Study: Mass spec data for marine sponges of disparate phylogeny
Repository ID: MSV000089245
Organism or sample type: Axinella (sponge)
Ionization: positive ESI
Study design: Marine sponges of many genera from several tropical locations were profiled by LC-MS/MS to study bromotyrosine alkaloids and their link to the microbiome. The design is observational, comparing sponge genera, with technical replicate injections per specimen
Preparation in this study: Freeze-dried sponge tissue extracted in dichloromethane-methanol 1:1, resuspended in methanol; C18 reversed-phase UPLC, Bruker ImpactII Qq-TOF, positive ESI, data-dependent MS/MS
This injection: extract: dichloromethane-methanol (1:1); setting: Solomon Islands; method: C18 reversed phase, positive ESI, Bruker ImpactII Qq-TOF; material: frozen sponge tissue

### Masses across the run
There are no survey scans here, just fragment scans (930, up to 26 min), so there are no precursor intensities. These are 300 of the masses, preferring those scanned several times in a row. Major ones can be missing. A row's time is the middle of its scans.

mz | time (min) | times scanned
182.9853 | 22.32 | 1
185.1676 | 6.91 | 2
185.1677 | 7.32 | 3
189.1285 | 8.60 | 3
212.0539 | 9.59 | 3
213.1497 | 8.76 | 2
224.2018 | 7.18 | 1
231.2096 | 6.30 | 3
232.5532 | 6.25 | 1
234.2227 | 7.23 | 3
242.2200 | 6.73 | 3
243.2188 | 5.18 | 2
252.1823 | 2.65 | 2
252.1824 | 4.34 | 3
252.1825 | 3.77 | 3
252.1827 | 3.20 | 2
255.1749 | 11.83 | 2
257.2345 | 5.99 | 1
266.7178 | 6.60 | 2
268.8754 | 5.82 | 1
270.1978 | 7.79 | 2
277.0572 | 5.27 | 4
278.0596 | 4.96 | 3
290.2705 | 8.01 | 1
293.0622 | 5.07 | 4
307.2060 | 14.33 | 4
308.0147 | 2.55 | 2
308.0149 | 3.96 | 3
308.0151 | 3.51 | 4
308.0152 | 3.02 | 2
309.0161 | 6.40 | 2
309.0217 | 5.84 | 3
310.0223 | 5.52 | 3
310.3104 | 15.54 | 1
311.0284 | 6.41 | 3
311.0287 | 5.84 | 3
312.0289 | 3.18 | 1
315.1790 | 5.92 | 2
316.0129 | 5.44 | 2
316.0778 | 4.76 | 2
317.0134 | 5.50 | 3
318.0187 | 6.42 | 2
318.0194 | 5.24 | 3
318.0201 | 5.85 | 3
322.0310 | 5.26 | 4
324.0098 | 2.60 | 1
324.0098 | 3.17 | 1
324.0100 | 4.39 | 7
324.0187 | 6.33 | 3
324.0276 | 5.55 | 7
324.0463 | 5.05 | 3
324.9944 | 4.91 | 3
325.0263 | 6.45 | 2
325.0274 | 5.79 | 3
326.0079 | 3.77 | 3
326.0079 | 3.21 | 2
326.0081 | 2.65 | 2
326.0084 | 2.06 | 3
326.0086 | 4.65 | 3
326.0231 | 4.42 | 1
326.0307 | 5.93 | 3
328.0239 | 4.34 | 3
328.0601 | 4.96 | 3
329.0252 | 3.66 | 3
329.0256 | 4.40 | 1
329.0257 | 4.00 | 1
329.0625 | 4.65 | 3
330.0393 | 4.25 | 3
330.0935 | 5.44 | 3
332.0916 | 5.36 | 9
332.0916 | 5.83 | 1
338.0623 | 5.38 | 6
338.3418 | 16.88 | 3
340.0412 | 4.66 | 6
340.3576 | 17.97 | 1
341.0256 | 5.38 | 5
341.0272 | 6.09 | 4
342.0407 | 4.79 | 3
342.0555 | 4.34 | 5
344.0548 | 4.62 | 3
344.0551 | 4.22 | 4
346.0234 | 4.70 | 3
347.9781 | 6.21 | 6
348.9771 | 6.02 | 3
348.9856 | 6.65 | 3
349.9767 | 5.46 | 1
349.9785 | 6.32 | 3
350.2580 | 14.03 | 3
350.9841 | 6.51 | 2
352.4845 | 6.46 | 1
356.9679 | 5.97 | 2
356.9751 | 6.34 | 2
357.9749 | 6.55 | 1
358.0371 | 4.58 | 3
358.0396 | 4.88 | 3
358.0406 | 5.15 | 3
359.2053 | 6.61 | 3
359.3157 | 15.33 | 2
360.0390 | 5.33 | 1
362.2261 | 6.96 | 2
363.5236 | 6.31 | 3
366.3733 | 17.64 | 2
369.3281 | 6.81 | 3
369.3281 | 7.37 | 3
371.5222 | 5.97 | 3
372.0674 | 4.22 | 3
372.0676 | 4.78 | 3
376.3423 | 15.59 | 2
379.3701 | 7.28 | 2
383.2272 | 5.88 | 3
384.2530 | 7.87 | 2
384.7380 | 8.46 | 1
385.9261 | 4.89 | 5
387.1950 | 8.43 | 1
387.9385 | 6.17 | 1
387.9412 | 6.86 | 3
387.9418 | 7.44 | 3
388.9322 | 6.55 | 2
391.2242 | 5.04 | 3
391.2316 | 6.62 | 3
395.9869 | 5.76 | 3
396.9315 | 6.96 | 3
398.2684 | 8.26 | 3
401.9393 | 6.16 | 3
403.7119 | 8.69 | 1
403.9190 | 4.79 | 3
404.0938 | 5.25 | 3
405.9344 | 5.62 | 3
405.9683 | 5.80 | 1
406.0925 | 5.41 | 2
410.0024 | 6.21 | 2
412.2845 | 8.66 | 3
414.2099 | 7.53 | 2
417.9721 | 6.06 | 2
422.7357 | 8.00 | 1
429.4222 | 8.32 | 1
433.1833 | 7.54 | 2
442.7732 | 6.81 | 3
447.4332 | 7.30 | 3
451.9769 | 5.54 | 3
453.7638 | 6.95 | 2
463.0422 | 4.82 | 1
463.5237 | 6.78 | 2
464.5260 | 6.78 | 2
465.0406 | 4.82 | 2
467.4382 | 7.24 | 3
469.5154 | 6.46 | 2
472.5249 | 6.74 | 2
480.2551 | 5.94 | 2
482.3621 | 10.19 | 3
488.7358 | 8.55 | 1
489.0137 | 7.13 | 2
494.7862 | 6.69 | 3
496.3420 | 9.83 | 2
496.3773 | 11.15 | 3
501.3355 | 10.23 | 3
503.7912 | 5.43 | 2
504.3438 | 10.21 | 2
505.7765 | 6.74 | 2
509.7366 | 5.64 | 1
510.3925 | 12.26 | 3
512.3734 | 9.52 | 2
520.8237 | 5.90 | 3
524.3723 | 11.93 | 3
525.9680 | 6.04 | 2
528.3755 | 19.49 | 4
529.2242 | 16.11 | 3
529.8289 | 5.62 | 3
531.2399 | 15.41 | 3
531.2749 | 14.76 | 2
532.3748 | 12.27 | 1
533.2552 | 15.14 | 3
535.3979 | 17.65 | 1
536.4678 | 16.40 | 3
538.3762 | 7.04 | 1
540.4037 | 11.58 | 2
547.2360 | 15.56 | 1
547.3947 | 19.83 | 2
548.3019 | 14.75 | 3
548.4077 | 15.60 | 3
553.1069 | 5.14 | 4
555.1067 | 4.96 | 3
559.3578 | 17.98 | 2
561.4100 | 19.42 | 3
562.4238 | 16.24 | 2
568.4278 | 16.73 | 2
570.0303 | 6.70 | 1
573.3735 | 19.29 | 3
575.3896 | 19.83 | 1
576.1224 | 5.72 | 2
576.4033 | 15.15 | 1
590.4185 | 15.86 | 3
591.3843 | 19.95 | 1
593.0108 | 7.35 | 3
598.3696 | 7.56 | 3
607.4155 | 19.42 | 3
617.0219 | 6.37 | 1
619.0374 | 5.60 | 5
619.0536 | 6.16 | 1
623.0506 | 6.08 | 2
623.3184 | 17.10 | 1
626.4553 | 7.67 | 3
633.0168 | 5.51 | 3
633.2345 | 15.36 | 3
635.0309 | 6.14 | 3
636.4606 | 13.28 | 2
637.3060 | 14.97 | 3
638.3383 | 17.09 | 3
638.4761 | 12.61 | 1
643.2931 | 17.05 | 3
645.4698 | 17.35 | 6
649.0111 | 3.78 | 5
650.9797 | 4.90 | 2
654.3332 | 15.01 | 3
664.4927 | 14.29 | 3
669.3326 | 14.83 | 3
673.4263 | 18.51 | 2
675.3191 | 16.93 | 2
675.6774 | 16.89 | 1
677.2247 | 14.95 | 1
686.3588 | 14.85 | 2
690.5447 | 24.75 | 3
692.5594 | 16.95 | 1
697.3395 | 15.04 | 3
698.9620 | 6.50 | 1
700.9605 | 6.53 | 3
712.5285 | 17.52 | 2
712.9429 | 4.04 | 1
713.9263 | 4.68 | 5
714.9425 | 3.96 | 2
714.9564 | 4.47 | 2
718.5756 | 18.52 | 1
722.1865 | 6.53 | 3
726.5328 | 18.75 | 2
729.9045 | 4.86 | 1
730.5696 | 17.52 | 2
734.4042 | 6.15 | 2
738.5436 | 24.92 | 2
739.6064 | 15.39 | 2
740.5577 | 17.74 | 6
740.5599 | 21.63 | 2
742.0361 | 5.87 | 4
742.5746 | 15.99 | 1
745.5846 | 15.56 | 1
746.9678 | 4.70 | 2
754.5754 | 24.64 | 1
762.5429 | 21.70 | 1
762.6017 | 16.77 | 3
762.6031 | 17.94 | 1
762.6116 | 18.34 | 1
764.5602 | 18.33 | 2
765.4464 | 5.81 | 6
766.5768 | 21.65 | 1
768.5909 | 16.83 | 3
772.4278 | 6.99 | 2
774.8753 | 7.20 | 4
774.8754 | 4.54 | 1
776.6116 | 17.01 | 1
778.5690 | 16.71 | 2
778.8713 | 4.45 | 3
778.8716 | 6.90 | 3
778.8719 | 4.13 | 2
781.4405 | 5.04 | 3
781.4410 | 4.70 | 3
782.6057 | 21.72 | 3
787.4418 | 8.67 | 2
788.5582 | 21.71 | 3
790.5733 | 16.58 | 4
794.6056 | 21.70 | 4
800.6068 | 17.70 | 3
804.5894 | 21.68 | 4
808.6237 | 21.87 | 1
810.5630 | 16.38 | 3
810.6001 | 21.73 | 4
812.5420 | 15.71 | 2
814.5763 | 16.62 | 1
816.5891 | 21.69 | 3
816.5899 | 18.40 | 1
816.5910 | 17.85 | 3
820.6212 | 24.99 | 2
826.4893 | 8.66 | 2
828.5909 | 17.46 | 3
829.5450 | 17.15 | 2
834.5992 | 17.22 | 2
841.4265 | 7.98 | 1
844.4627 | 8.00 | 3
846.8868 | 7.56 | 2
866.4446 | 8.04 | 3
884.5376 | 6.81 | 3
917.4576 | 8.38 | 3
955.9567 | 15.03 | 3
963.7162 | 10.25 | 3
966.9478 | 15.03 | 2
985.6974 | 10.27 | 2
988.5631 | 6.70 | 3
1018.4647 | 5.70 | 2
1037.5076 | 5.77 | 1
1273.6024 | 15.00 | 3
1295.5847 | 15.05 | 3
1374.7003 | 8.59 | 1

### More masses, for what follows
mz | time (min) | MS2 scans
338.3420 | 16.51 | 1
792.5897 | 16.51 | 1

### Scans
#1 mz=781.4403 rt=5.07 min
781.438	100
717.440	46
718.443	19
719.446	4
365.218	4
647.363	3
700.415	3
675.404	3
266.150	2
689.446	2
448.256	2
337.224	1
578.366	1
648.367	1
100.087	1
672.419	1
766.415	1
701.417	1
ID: [M+H]+ of C35H60N10O8S; a weak lead is Hymenamide F, CC(C)CC1NC(=O)C(CC[S+](C)[O-])NC(=O)C(C(C)C)NC(=O)C(C)NC(=O)C2CCCN2C(=O)C2CCCN2C(=O)C(CCCNC(=N)N)NC1=O or something close to it. Class: Carboxylic acids and derivatives.
Structure candidates for C35H60N10O8S [M+H]+, most likely first:
Hymenamide F, CC(C)CC1NC(=O)C(CC[S+](C)[O-])NC(=O)C(C(C)C)NC(=O)C(C)NC(=O)C2CCCN2C(=O)C2CCCN2C(=O)C(CCCNC(=N)N)NC1=O (0.23)
other (0.77)

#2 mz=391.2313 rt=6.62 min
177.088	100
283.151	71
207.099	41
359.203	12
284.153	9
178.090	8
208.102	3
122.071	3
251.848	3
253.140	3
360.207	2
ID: Hexa(methoxymethyl)melamine, C15H30N6O6, [M+H]+, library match (level 2). SMILES COCN(COC)c1nc(N(COC)COC)nc(N(COC)COC)n1. (Organic nitrogen compounds > Organonitrogen compounds).
Assigned peaks:
253.140 C9H21N2O6+
359.203 C14H27N6O5+ (loss of CH4O)

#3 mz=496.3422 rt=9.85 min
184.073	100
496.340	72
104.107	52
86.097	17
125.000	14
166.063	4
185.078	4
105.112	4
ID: Lipid: LPC 16:0 (C24H50NO7P, [M+H]+).
Assigned peaks:
86.097 C5H12N+
104.107 C5H14NO+
125.000 C2H6O4P+
166.063 C5H13NO3P+
184.073 C5H15NO4P+
496.340 C24H51NO7P+ precursor

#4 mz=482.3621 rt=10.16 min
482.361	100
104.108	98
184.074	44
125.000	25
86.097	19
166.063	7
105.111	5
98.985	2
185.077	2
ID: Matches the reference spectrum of LPC O-16:0: C24H52NO6P, ion [M+H]+. (ether lysophosphatidylcholine).
Assigned peaks:
86.097 C5H12N+
98.985 H4O4P+
104.108 C5H14NO+
125.000 C2H6O4P+
166.063 C5H13NO3P+
184.074 C5H15NO4P+
482.361 C24H53NO6P+ precursor

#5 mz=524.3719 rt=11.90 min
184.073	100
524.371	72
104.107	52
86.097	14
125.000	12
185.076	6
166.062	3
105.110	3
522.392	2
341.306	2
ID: lysophosphatidylcholine; LPC 18:0; C26H54NO7P; [M+H]+.
Assigned peaks:
86.097 C5H12N+
104.107 C5H14NO+
125.000 C2H6O4P+
184.073 C5H15NO4P+
524.371 C26H55NO7P+ precursor

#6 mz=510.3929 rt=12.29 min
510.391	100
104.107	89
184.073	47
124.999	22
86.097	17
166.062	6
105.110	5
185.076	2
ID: LPC O-18:0, C26H56NO6P, [M+H]+ (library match). (ether lysophosphatidylcholine).
Assigned peaks:
86.097 C5H12N+
104.107 C5H14NO+
124.999 C2H6O4P+
166.062 C5H13NO3P+
184.073 C5H15NO4P+
510.391 C26H57NO6P+ precursor

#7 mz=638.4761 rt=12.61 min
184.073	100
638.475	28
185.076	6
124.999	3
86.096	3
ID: Tentatively the lipid PC O-25:0;O (C33H68NO8P, [M+H]+).
Assigned peaks:
184.073 C5H15NO4P+
638.475 C33H69NO8P+ precursor

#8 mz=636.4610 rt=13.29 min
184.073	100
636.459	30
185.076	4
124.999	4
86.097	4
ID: Lipid PC 25:0 (C33H66NO8P, [M+H]+); chains and positions are not fixed.
Assigned peaks:
124.999 C2H6O4P+
184.073 C5H15NO4P+
636.459 C33H67NO8P+ precursor

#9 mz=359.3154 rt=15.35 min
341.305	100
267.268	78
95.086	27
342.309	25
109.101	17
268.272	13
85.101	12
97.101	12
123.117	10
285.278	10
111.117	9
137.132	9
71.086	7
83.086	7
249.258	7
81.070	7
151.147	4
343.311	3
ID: [M+H]+ of C21H42O4. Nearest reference: MG 18:0; the fit is partial. (monoacylglycerol).
Assigned peaks:
71.086 C5H11+
81.070 C6H9+
83.086 C6H11+
85.101 C6H13+
95.086 C7H11+
97.101 C7H13+
109.101 C8H13+
111.117 C8H15+
123.117 C9H15+
137.132 C10H17+
249.258 C18H33+
267.268 C18H35O+ (loss of C3H8O3)
285.278 C18H37O2+ (loss of C3H6O2)
341.305 C21H41O3+ (loss of H2O)

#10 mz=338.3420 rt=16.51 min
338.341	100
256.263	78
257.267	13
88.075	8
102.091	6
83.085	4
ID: Likely N-cyclohexylhexadecanamide, CCCCCCCCCCCCCCCC(=O)NC1CCCCC1 or a close isomer (C22H43NO, [M+H]+). Class: Fatty Acyls.
Assigned peaks:
83.085 C6H11+
88.075 C4H10NO+
102.091 C5H12NO+
256.263 C16H34NO+ (loss of C6H10)
338.341 C22H44NO+ precursor

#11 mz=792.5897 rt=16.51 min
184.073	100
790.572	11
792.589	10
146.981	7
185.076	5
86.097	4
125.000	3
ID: Lipid PC O-38:6 (C46H82NO7P, [M+H]+); chains and positions are not fixed.
Assigned peaks:
86.097 C5H12N+
184.073 C5H15NO4P+
792.589 C46H83NO7P+ precursor

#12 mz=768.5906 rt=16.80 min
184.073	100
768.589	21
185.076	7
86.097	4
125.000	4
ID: Level 3: PC O-36:4 | C44H82NO7P | [M+H]+. Sum composition; the individual chains are not resolved.
Assigned peaks:
184.073 C5H15NO4P+
768.589 C44H83NO7P+ precursor

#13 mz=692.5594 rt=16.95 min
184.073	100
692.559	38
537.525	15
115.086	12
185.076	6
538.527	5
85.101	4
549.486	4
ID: ether phosphatidylcholine; PC O-30:0; C38H78NO7P; [M+H]+.
Assigned peaks:
85.101 C6H13+
184.073 C5H15NO4P+
537.525 C35H69O3+
692.559 C38H79NO7P+ precursor

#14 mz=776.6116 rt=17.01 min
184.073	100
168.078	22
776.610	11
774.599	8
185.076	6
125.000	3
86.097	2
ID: Lipid PC 35:0 (C43H86NO8P, [M+H]+); chains and positions are not fixed.
Assigned peaks:
168.078 C5H15NO3P+
184.073 C5H15NO4P+
776.610 C43H87NO8P+ precursor

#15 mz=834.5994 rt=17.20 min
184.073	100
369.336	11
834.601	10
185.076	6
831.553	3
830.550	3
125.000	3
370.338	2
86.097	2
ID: Level 3: PC 40:6 | C48H84NO8P | [M+H]+.
Assigned peaks:
184.073 C5H15NO4P+
369.336 C23H45O3+
834.601 C48H85NO8P+ precursor

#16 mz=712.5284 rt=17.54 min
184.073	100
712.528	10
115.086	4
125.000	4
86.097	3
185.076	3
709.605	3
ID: Lipid: PC O-32:4 (C40H74NO7P, [M+H]+).
Assigned peaks:
184.073 C5H15NO4P+
712.528 C40H75NO7P+ precursor

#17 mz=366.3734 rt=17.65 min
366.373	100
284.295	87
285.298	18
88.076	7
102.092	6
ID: Likely N-cyclohexyloctadecanamide, CCCCCCCCCCCCCCCCCC(=O)NC1CCCCC1 or a close isomer (C24H47NO, [M+H]+). Class: Fatty Acyls.
Assigned peaks:
88.076 C4H10NO+
102.092 C5H12NO+
284.295 C18H38NO+ (loss of C6H10)
366.373 C24H48NO+ precursor

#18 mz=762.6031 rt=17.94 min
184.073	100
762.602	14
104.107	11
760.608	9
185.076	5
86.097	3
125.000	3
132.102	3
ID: Lipid: PC 34:0 (C42H84NO8P, [M+H]+).
Assigned peaks:
104.107 C5H14NO+
184.073 C5H15NO4P+
762.602 C42H85NO8P+ precursor

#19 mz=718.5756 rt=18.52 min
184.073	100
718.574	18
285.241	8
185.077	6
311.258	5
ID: Likely the lipid PC O-32:1 (C40H80NO7P, [M+H]+).
Assigned peaks:
184.073 C5H15NO4P+
285.241 C17H33O3+
311.258 C19H35O3+
718.574 C40H81NO7P+ precursor

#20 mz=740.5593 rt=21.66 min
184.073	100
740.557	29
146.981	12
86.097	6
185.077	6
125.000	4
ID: Likely the lipid PC O-34:4 (C42H78NO7P, [M+H]+).
Assigned peaks:
86.097 C5H12N+
184.073 C5H15NO4P+
740.557 C42H79NO7P+ precursor

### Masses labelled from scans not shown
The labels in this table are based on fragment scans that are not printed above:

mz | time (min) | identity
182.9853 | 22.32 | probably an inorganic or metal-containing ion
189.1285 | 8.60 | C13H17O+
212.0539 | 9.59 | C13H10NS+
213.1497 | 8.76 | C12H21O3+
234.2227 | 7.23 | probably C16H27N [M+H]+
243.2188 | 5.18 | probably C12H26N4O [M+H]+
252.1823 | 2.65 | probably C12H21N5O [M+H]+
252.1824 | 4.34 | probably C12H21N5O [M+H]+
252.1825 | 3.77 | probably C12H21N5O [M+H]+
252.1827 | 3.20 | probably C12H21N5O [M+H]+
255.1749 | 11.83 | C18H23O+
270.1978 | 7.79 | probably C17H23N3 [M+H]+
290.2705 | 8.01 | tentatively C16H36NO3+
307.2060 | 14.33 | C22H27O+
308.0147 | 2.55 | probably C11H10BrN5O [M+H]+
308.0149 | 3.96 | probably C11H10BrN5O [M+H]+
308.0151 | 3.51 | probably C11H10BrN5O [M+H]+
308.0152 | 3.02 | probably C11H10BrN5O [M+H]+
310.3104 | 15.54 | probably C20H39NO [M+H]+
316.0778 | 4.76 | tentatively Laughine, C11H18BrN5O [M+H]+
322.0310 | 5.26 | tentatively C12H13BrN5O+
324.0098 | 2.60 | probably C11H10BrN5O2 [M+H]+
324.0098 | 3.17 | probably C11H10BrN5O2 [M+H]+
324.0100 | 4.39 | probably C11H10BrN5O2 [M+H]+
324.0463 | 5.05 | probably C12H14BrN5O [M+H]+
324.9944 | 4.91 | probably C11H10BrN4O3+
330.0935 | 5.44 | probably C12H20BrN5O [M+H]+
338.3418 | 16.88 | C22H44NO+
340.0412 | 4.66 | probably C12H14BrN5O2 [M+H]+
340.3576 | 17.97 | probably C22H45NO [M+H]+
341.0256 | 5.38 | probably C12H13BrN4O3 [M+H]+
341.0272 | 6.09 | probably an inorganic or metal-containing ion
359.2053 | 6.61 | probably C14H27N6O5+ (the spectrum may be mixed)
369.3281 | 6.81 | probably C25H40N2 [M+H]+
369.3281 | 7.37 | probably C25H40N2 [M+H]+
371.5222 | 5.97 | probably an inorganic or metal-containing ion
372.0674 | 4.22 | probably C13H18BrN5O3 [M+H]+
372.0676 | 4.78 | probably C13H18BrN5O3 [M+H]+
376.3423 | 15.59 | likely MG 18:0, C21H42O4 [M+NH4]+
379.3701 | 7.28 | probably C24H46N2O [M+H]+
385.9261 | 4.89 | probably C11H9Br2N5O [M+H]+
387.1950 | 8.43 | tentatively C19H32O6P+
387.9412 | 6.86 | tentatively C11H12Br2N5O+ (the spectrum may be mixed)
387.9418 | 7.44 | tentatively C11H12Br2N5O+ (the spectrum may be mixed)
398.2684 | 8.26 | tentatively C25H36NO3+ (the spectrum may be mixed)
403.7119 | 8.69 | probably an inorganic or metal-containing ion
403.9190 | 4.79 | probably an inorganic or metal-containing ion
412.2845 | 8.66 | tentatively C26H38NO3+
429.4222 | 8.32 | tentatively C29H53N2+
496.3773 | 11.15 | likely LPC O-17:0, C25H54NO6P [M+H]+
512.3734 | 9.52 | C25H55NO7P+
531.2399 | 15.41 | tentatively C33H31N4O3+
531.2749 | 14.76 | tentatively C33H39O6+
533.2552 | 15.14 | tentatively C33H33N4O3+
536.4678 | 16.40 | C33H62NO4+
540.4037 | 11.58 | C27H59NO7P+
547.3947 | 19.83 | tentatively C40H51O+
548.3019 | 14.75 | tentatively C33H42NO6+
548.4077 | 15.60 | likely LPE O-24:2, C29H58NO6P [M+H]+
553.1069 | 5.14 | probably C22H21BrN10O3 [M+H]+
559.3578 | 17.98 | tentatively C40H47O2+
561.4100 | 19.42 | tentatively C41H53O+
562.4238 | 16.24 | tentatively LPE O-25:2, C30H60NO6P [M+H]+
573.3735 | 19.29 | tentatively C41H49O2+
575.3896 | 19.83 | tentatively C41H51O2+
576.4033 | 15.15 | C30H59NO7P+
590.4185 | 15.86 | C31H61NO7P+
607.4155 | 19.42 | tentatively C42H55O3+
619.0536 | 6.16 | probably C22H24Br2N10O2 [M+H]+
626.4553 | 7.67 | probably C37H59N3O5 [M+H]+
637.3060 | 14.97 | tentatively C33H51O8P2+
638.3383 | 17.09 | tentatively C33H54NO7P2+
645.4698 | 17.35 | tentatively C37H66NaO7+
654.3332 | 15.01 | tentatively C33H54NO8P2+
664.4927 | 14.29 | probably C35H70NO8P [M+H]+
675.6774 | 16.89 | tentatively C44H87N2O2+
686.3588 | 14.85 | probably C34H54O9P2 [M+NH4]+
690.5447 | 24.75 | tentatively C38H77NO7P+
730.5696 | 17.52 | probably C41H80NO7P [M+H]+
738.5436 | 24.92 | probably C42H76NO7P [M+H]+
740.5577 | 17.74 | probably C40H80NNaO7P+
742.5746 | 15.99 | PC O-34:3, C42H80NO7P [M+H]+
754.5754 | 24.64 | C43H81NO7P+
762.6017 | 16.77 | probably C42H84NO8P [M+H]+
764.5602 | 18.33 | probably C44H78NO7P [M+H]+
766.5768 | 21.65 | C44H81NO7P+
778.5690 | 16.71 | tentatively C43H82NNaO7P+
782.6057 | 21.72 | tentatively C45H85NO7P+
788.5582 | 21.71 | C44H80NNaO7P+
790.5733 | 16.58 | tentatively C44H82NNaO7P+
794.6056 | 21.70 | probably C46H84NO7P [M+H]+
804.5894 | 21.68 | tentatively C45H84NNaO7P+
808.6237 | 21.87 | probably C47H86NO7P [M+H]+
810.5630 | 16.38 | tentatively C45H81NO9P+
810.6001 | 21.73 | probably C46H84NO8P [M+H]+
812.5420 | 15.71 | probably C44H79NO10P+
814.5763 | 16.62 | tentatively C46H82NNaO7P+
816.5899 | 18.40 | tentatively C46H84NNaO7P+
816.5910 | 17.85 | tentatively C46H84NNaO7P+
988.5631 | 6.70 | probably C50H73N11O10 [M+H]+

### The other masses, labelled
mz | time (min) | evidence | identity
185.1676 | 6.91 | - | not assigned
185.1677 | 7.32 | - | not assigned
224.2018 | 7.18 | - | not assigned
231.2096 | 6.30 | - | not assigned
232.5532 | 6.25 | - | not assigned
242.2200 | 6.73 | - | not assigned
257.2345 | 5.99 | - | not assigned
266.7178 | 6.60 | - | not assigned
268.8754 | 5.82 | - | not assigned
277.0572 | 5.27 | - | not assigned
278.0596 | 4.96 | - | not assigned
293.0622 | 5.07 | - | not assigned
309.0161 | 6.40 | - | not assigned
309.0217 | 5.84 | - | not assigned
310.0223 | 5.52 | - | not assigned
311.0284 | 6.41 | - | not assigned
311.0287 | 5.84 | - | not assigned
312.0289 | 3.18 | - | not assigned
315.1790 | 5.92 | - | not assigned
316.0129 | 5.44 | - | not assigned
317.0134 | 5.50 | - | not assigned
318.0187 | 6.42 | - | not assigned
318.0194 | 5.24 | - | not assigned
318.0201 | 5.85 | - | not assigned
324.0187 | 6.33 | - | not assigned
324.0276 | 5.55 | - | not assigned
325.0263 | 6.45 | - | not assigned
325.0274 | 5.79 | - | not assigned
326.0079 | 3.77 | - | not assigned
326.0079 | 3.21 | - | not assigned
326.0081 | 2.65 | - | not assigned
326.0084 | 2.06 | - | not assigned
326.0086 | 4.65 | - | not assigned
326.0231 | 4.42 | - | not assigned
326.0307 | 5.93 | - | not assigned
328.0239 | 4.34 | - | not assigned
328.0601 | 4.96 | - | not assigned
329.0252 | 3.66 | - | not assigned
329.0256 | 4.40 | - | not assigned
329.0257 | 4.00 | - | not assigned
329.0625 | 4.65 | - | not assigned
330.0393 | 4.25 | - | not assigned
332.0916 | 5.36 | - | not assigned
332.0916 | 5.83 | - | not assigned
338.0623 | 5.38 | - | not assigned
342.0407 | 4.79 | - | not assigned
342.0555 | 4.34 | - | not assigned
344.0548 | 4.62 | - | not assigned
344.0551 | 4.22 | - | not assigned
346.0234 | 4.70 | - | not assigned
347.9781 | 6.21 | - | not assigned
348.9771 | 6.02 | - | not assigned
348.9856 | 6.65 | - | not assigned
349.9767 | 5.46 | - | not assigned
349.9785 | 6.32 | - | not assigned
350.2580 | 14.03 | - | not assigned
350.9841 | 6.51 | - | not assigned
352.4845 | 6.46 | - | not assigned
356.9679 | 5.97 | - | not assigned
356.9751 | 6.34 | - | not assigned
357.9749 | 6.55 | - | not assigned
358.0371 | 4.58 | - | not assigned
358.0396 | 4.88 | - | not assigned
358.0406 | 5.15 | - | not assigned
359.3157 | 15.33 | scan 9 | tentatively MG 18:0 or an isomer, C21H42O4 [M+H]+
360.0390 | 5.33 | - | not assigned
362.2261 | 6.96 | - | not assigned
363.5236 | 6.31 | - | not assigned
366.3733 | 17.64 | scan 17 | likely N-cyclohexyloctadecanamide or an isomer, C24H47NO [M+H]+, usually a lab contaminant
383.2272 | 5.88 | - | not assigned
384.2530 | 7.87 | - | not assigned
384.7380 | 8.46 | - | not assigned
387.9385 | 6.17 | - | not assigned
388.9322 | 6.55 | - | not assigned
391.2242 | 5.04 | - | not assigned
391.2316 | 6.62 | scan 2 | putatively Hexa(methoxymethyl)melamine, C15H30N6O6 [M+H]+, usually a lab contaminant
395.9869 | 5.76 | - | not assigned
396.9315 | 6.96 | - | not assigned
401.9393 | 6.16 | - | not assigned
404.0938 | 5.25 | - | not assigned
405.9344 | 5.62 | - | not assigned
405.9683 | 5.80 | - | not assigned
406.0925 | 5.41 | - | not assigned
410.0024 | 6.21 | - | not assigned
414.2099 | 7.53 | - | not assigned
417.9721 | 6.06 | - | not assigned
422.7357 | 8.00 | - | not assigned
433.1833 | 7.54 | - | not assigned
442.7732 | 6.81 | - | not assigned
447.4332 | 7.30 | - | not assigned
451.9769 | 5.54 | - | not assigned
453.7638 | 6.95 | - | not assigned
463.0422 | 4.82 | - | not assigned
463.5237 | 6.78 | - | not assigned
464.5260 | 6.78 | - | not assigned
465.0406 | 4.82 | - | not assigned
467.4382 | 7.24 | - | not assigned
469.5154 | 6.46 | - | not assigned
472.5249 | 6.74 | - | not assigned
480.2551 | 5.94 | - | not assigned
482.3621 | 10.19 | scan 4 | putatively LPC O-16:0, C24H52NO6P [M+H]+
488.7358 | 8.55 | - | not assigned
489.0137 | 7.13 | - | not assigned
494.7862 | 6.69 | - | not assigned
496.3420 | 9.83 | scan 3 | LPC 16:0, C24H50NO7P [M+H]+
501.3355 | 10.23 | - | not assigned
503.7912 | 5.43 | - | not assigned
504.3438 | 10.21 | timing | probably [M+Na]+ of the molecule that gives 482.3621 (putatively LPC O-16:0)
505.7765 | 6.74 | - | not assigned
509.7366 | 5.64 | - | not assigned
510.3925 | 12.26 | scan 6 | putatively LPC O-18:0, C26H56NO6P [M+H]+
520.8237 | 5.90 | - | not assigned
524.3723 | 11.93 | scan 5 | LPC 18:0, C26H54NO7P [M+H]+
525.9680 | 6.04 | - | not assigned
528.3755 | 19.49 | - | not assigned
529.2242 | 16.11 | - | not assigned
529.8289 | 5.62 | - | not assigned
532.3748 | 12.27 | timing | probably [M+Na]+ of the molecule that gives 510.3925 (putatively LPC O-18:0)
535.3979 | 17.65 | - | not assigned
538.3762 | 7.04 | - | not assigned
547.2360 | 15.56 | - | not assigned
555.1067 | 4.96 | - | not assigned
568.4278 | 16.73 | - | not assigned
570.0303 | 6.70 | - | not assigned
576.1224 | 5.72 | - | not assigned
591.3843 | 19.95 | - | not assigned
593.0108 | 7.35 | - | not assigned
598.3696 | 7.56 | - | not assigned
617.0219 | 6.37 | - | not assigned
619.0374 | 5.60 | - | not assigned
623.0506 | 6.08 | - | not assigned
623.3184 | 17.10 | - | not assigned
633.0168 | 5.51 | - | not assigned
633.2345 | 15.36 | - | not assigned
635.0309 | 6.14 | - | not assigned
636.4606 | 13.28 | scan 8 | PC 25:0, C33H66NO8P [M+H]+
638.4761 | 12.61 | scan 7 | tentatively PC O-25:0;O, C33H68NO8P [M+H]+
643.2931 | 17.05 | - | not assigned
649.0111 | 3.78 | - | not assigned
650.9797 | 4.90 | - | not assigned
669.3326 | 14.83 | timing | probably [M+H]+ of the molecule that gives 686.3588 (C34H54O9P2)
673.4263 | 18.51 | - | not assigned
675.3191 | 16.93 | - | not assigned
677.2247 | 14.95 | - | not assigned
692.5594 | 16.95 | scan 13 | PC O-30:0, C38H78NO7P [M+H]+
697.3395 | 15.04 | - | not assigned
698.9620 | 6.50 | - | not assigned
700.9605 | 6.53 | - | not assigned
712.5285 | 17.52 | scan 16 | PC O-32:4, C40H74NO7P [M+H]+
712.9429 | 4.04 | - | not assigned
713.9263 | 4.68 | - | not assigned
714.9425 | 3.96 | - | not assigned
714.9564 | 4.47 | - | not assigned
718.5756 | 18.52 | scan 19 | likely PC O-32:1, C40H80NO7P [M+H]+
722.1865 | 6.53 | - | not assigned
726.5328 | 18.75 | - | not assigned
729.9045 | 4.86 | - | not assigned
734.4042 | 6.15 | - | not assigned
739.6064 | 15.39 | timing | probably [2M+Na]+ of the molecule that gives 359.3157 (tentatively MG 18:0 or an isomer)
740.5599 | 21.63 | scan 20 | likely PC O-34:4, C42H78NO7P [M+H]+
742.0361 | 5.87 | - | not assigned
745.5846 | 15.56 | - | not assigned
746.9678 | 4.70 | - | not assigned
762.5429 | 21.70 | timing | probably [M+Na]+ of the molecule that gives 740.5599 (likely PC O-34:4)
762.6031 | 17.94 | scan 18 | PC 34:0, C42H84NO8P [M+H]+
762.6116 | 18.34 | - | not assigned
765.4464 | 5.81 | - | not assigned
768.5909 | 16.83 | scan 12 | PC O-36:4, C44H82NO7P [M+H]+
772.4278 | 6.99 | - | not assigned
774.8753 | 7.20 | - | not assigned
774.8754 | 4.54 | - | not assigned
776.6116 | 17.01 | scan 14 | PC 35:0, C43H86NO8P [M+H]+
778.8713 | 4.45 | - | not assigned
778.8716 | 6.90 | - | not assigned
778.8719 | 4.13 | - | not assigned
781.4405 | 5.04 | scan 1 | tentatively Hymenamide F or an isomer, C35H60N10O8S [M+H]+
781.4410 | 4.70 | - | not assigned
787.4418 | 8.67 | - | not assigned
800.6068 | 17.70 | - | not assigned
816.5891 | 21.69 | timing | probably [M+Na]+ of the molecule that gives 794.6056 (C46H84NO7P)
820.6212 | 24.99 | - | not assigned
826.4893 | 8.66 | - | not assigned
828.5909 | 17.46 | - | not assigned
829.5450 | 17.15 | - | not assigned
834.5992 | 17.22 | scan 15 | PC 40:6, C48H84NO8P [M+H]+
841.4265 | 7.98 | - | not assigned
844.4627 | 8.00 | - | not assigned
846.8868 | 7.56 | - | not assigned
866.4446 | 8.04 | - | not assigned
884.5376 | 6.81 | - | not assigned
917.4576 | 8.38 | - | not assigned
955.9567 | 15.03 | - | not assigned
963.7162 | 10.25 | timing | probably [2M+H]+ of the molecule that gives 482.3621 (putatively LPC O-16:0)
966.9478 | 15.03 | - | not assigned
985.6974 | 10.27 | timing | probably [2M+Na]+ of the molecule that gives 482.3621 (putatively LPC O-16:0)
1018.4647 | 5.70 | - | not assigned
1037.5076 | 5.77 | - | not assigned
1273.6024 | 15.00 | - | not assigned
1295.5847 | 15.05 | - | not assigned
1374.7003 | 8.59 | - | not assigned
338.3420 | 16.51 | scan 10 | likely N-cyclohexylhexadecanamide or an isomer, C22H43NO [M+H]+, usually a lab contaminant
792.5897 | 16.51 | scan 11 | PC O-38:6, C46H82NO7P [M+H]+

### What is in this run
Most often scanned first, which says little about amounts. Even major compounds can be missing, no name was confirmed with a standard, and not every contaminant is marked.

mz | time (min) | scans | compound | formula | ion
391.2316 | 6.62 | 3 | putatively Hexa(methoxymethyl)melamine, usually a lab contaminant | C15H30N6O6 | [M+H]+
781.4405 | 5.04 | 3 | tentatively Hymenamide F or an isomer | C35H60N10O8S | [M+H]+
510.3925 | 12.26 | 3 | putatively LPC O-18:0 | C26H56NO6P | [M+H]+
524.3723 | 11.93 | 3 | LPC 18:0 | C26H54NO7P | [M+H]+
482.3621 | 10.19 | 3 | putatively LPC O-16:0 | C24H52NO6P | [M+H]+
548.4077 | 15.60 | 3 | likely LPE O-24:2 | C29H58NO6P | [M+H]+
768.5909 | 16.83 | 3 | PC O-36:4 | C44H82NO7P | [M+H]+
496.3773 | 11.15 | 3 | likely LPC O-17:0 | C25H54NO6P | [M+H]+
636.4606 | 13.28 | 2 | PC 25:0 | C33H66NO8P | [M+H]+
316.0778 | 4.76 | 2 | tentatively Laughine | C11H18BrN5O | [M+H]+
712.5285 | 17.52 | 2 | PC O-32:4 | C40H74NO7P | [M+H]+
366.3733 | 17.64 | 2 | likely N-cyclohexyloctadecanamide or an isomer, usually a lab contaminant | C24H47NO | [M+H]+
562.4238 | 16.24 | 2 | tentatively LPE O-25:2 | C30H60NO6P | [M+H]+
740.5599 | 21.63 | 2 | likely PC O-34:4 | C42H78NO7P | [M+H]+
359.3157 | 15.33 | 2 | tentatively MG 18:0 or an isomer | C21H42O4 | [M+H]+
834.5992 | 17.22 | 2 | PC 40:6 | C48H84NO8P | [M+H]+
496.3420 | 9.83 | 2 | LPC 16:0 | C24H50NO7P | [M+H]+
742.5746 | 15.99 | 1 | PC O-34:3 | C42H80NO7P | [M+H]+
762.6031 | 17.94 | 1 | PC 34:0 | C42H84NO8P | [M+H]+
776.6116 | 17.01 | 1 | PC 35:0 | C43H86NO8P | [M+H]+
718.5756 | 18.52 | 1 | likely PC O-32:1 | C40H80NO7P | [M+H]+
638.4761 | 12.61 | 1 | tentatively PC O-25:0;O | C33H68NO8P | [M+H]+
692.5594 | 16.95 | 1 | PC O-30:0 | C38H78NO7P | [M+H]+
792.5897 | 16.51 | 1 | PC O-38:6 | C46H82NO7P | [M+H]+
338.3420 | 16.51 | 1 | likely N-cyclohexylhexadecanamide or an isomer, usually a lab contaminant | C22H43NO | [M+H]+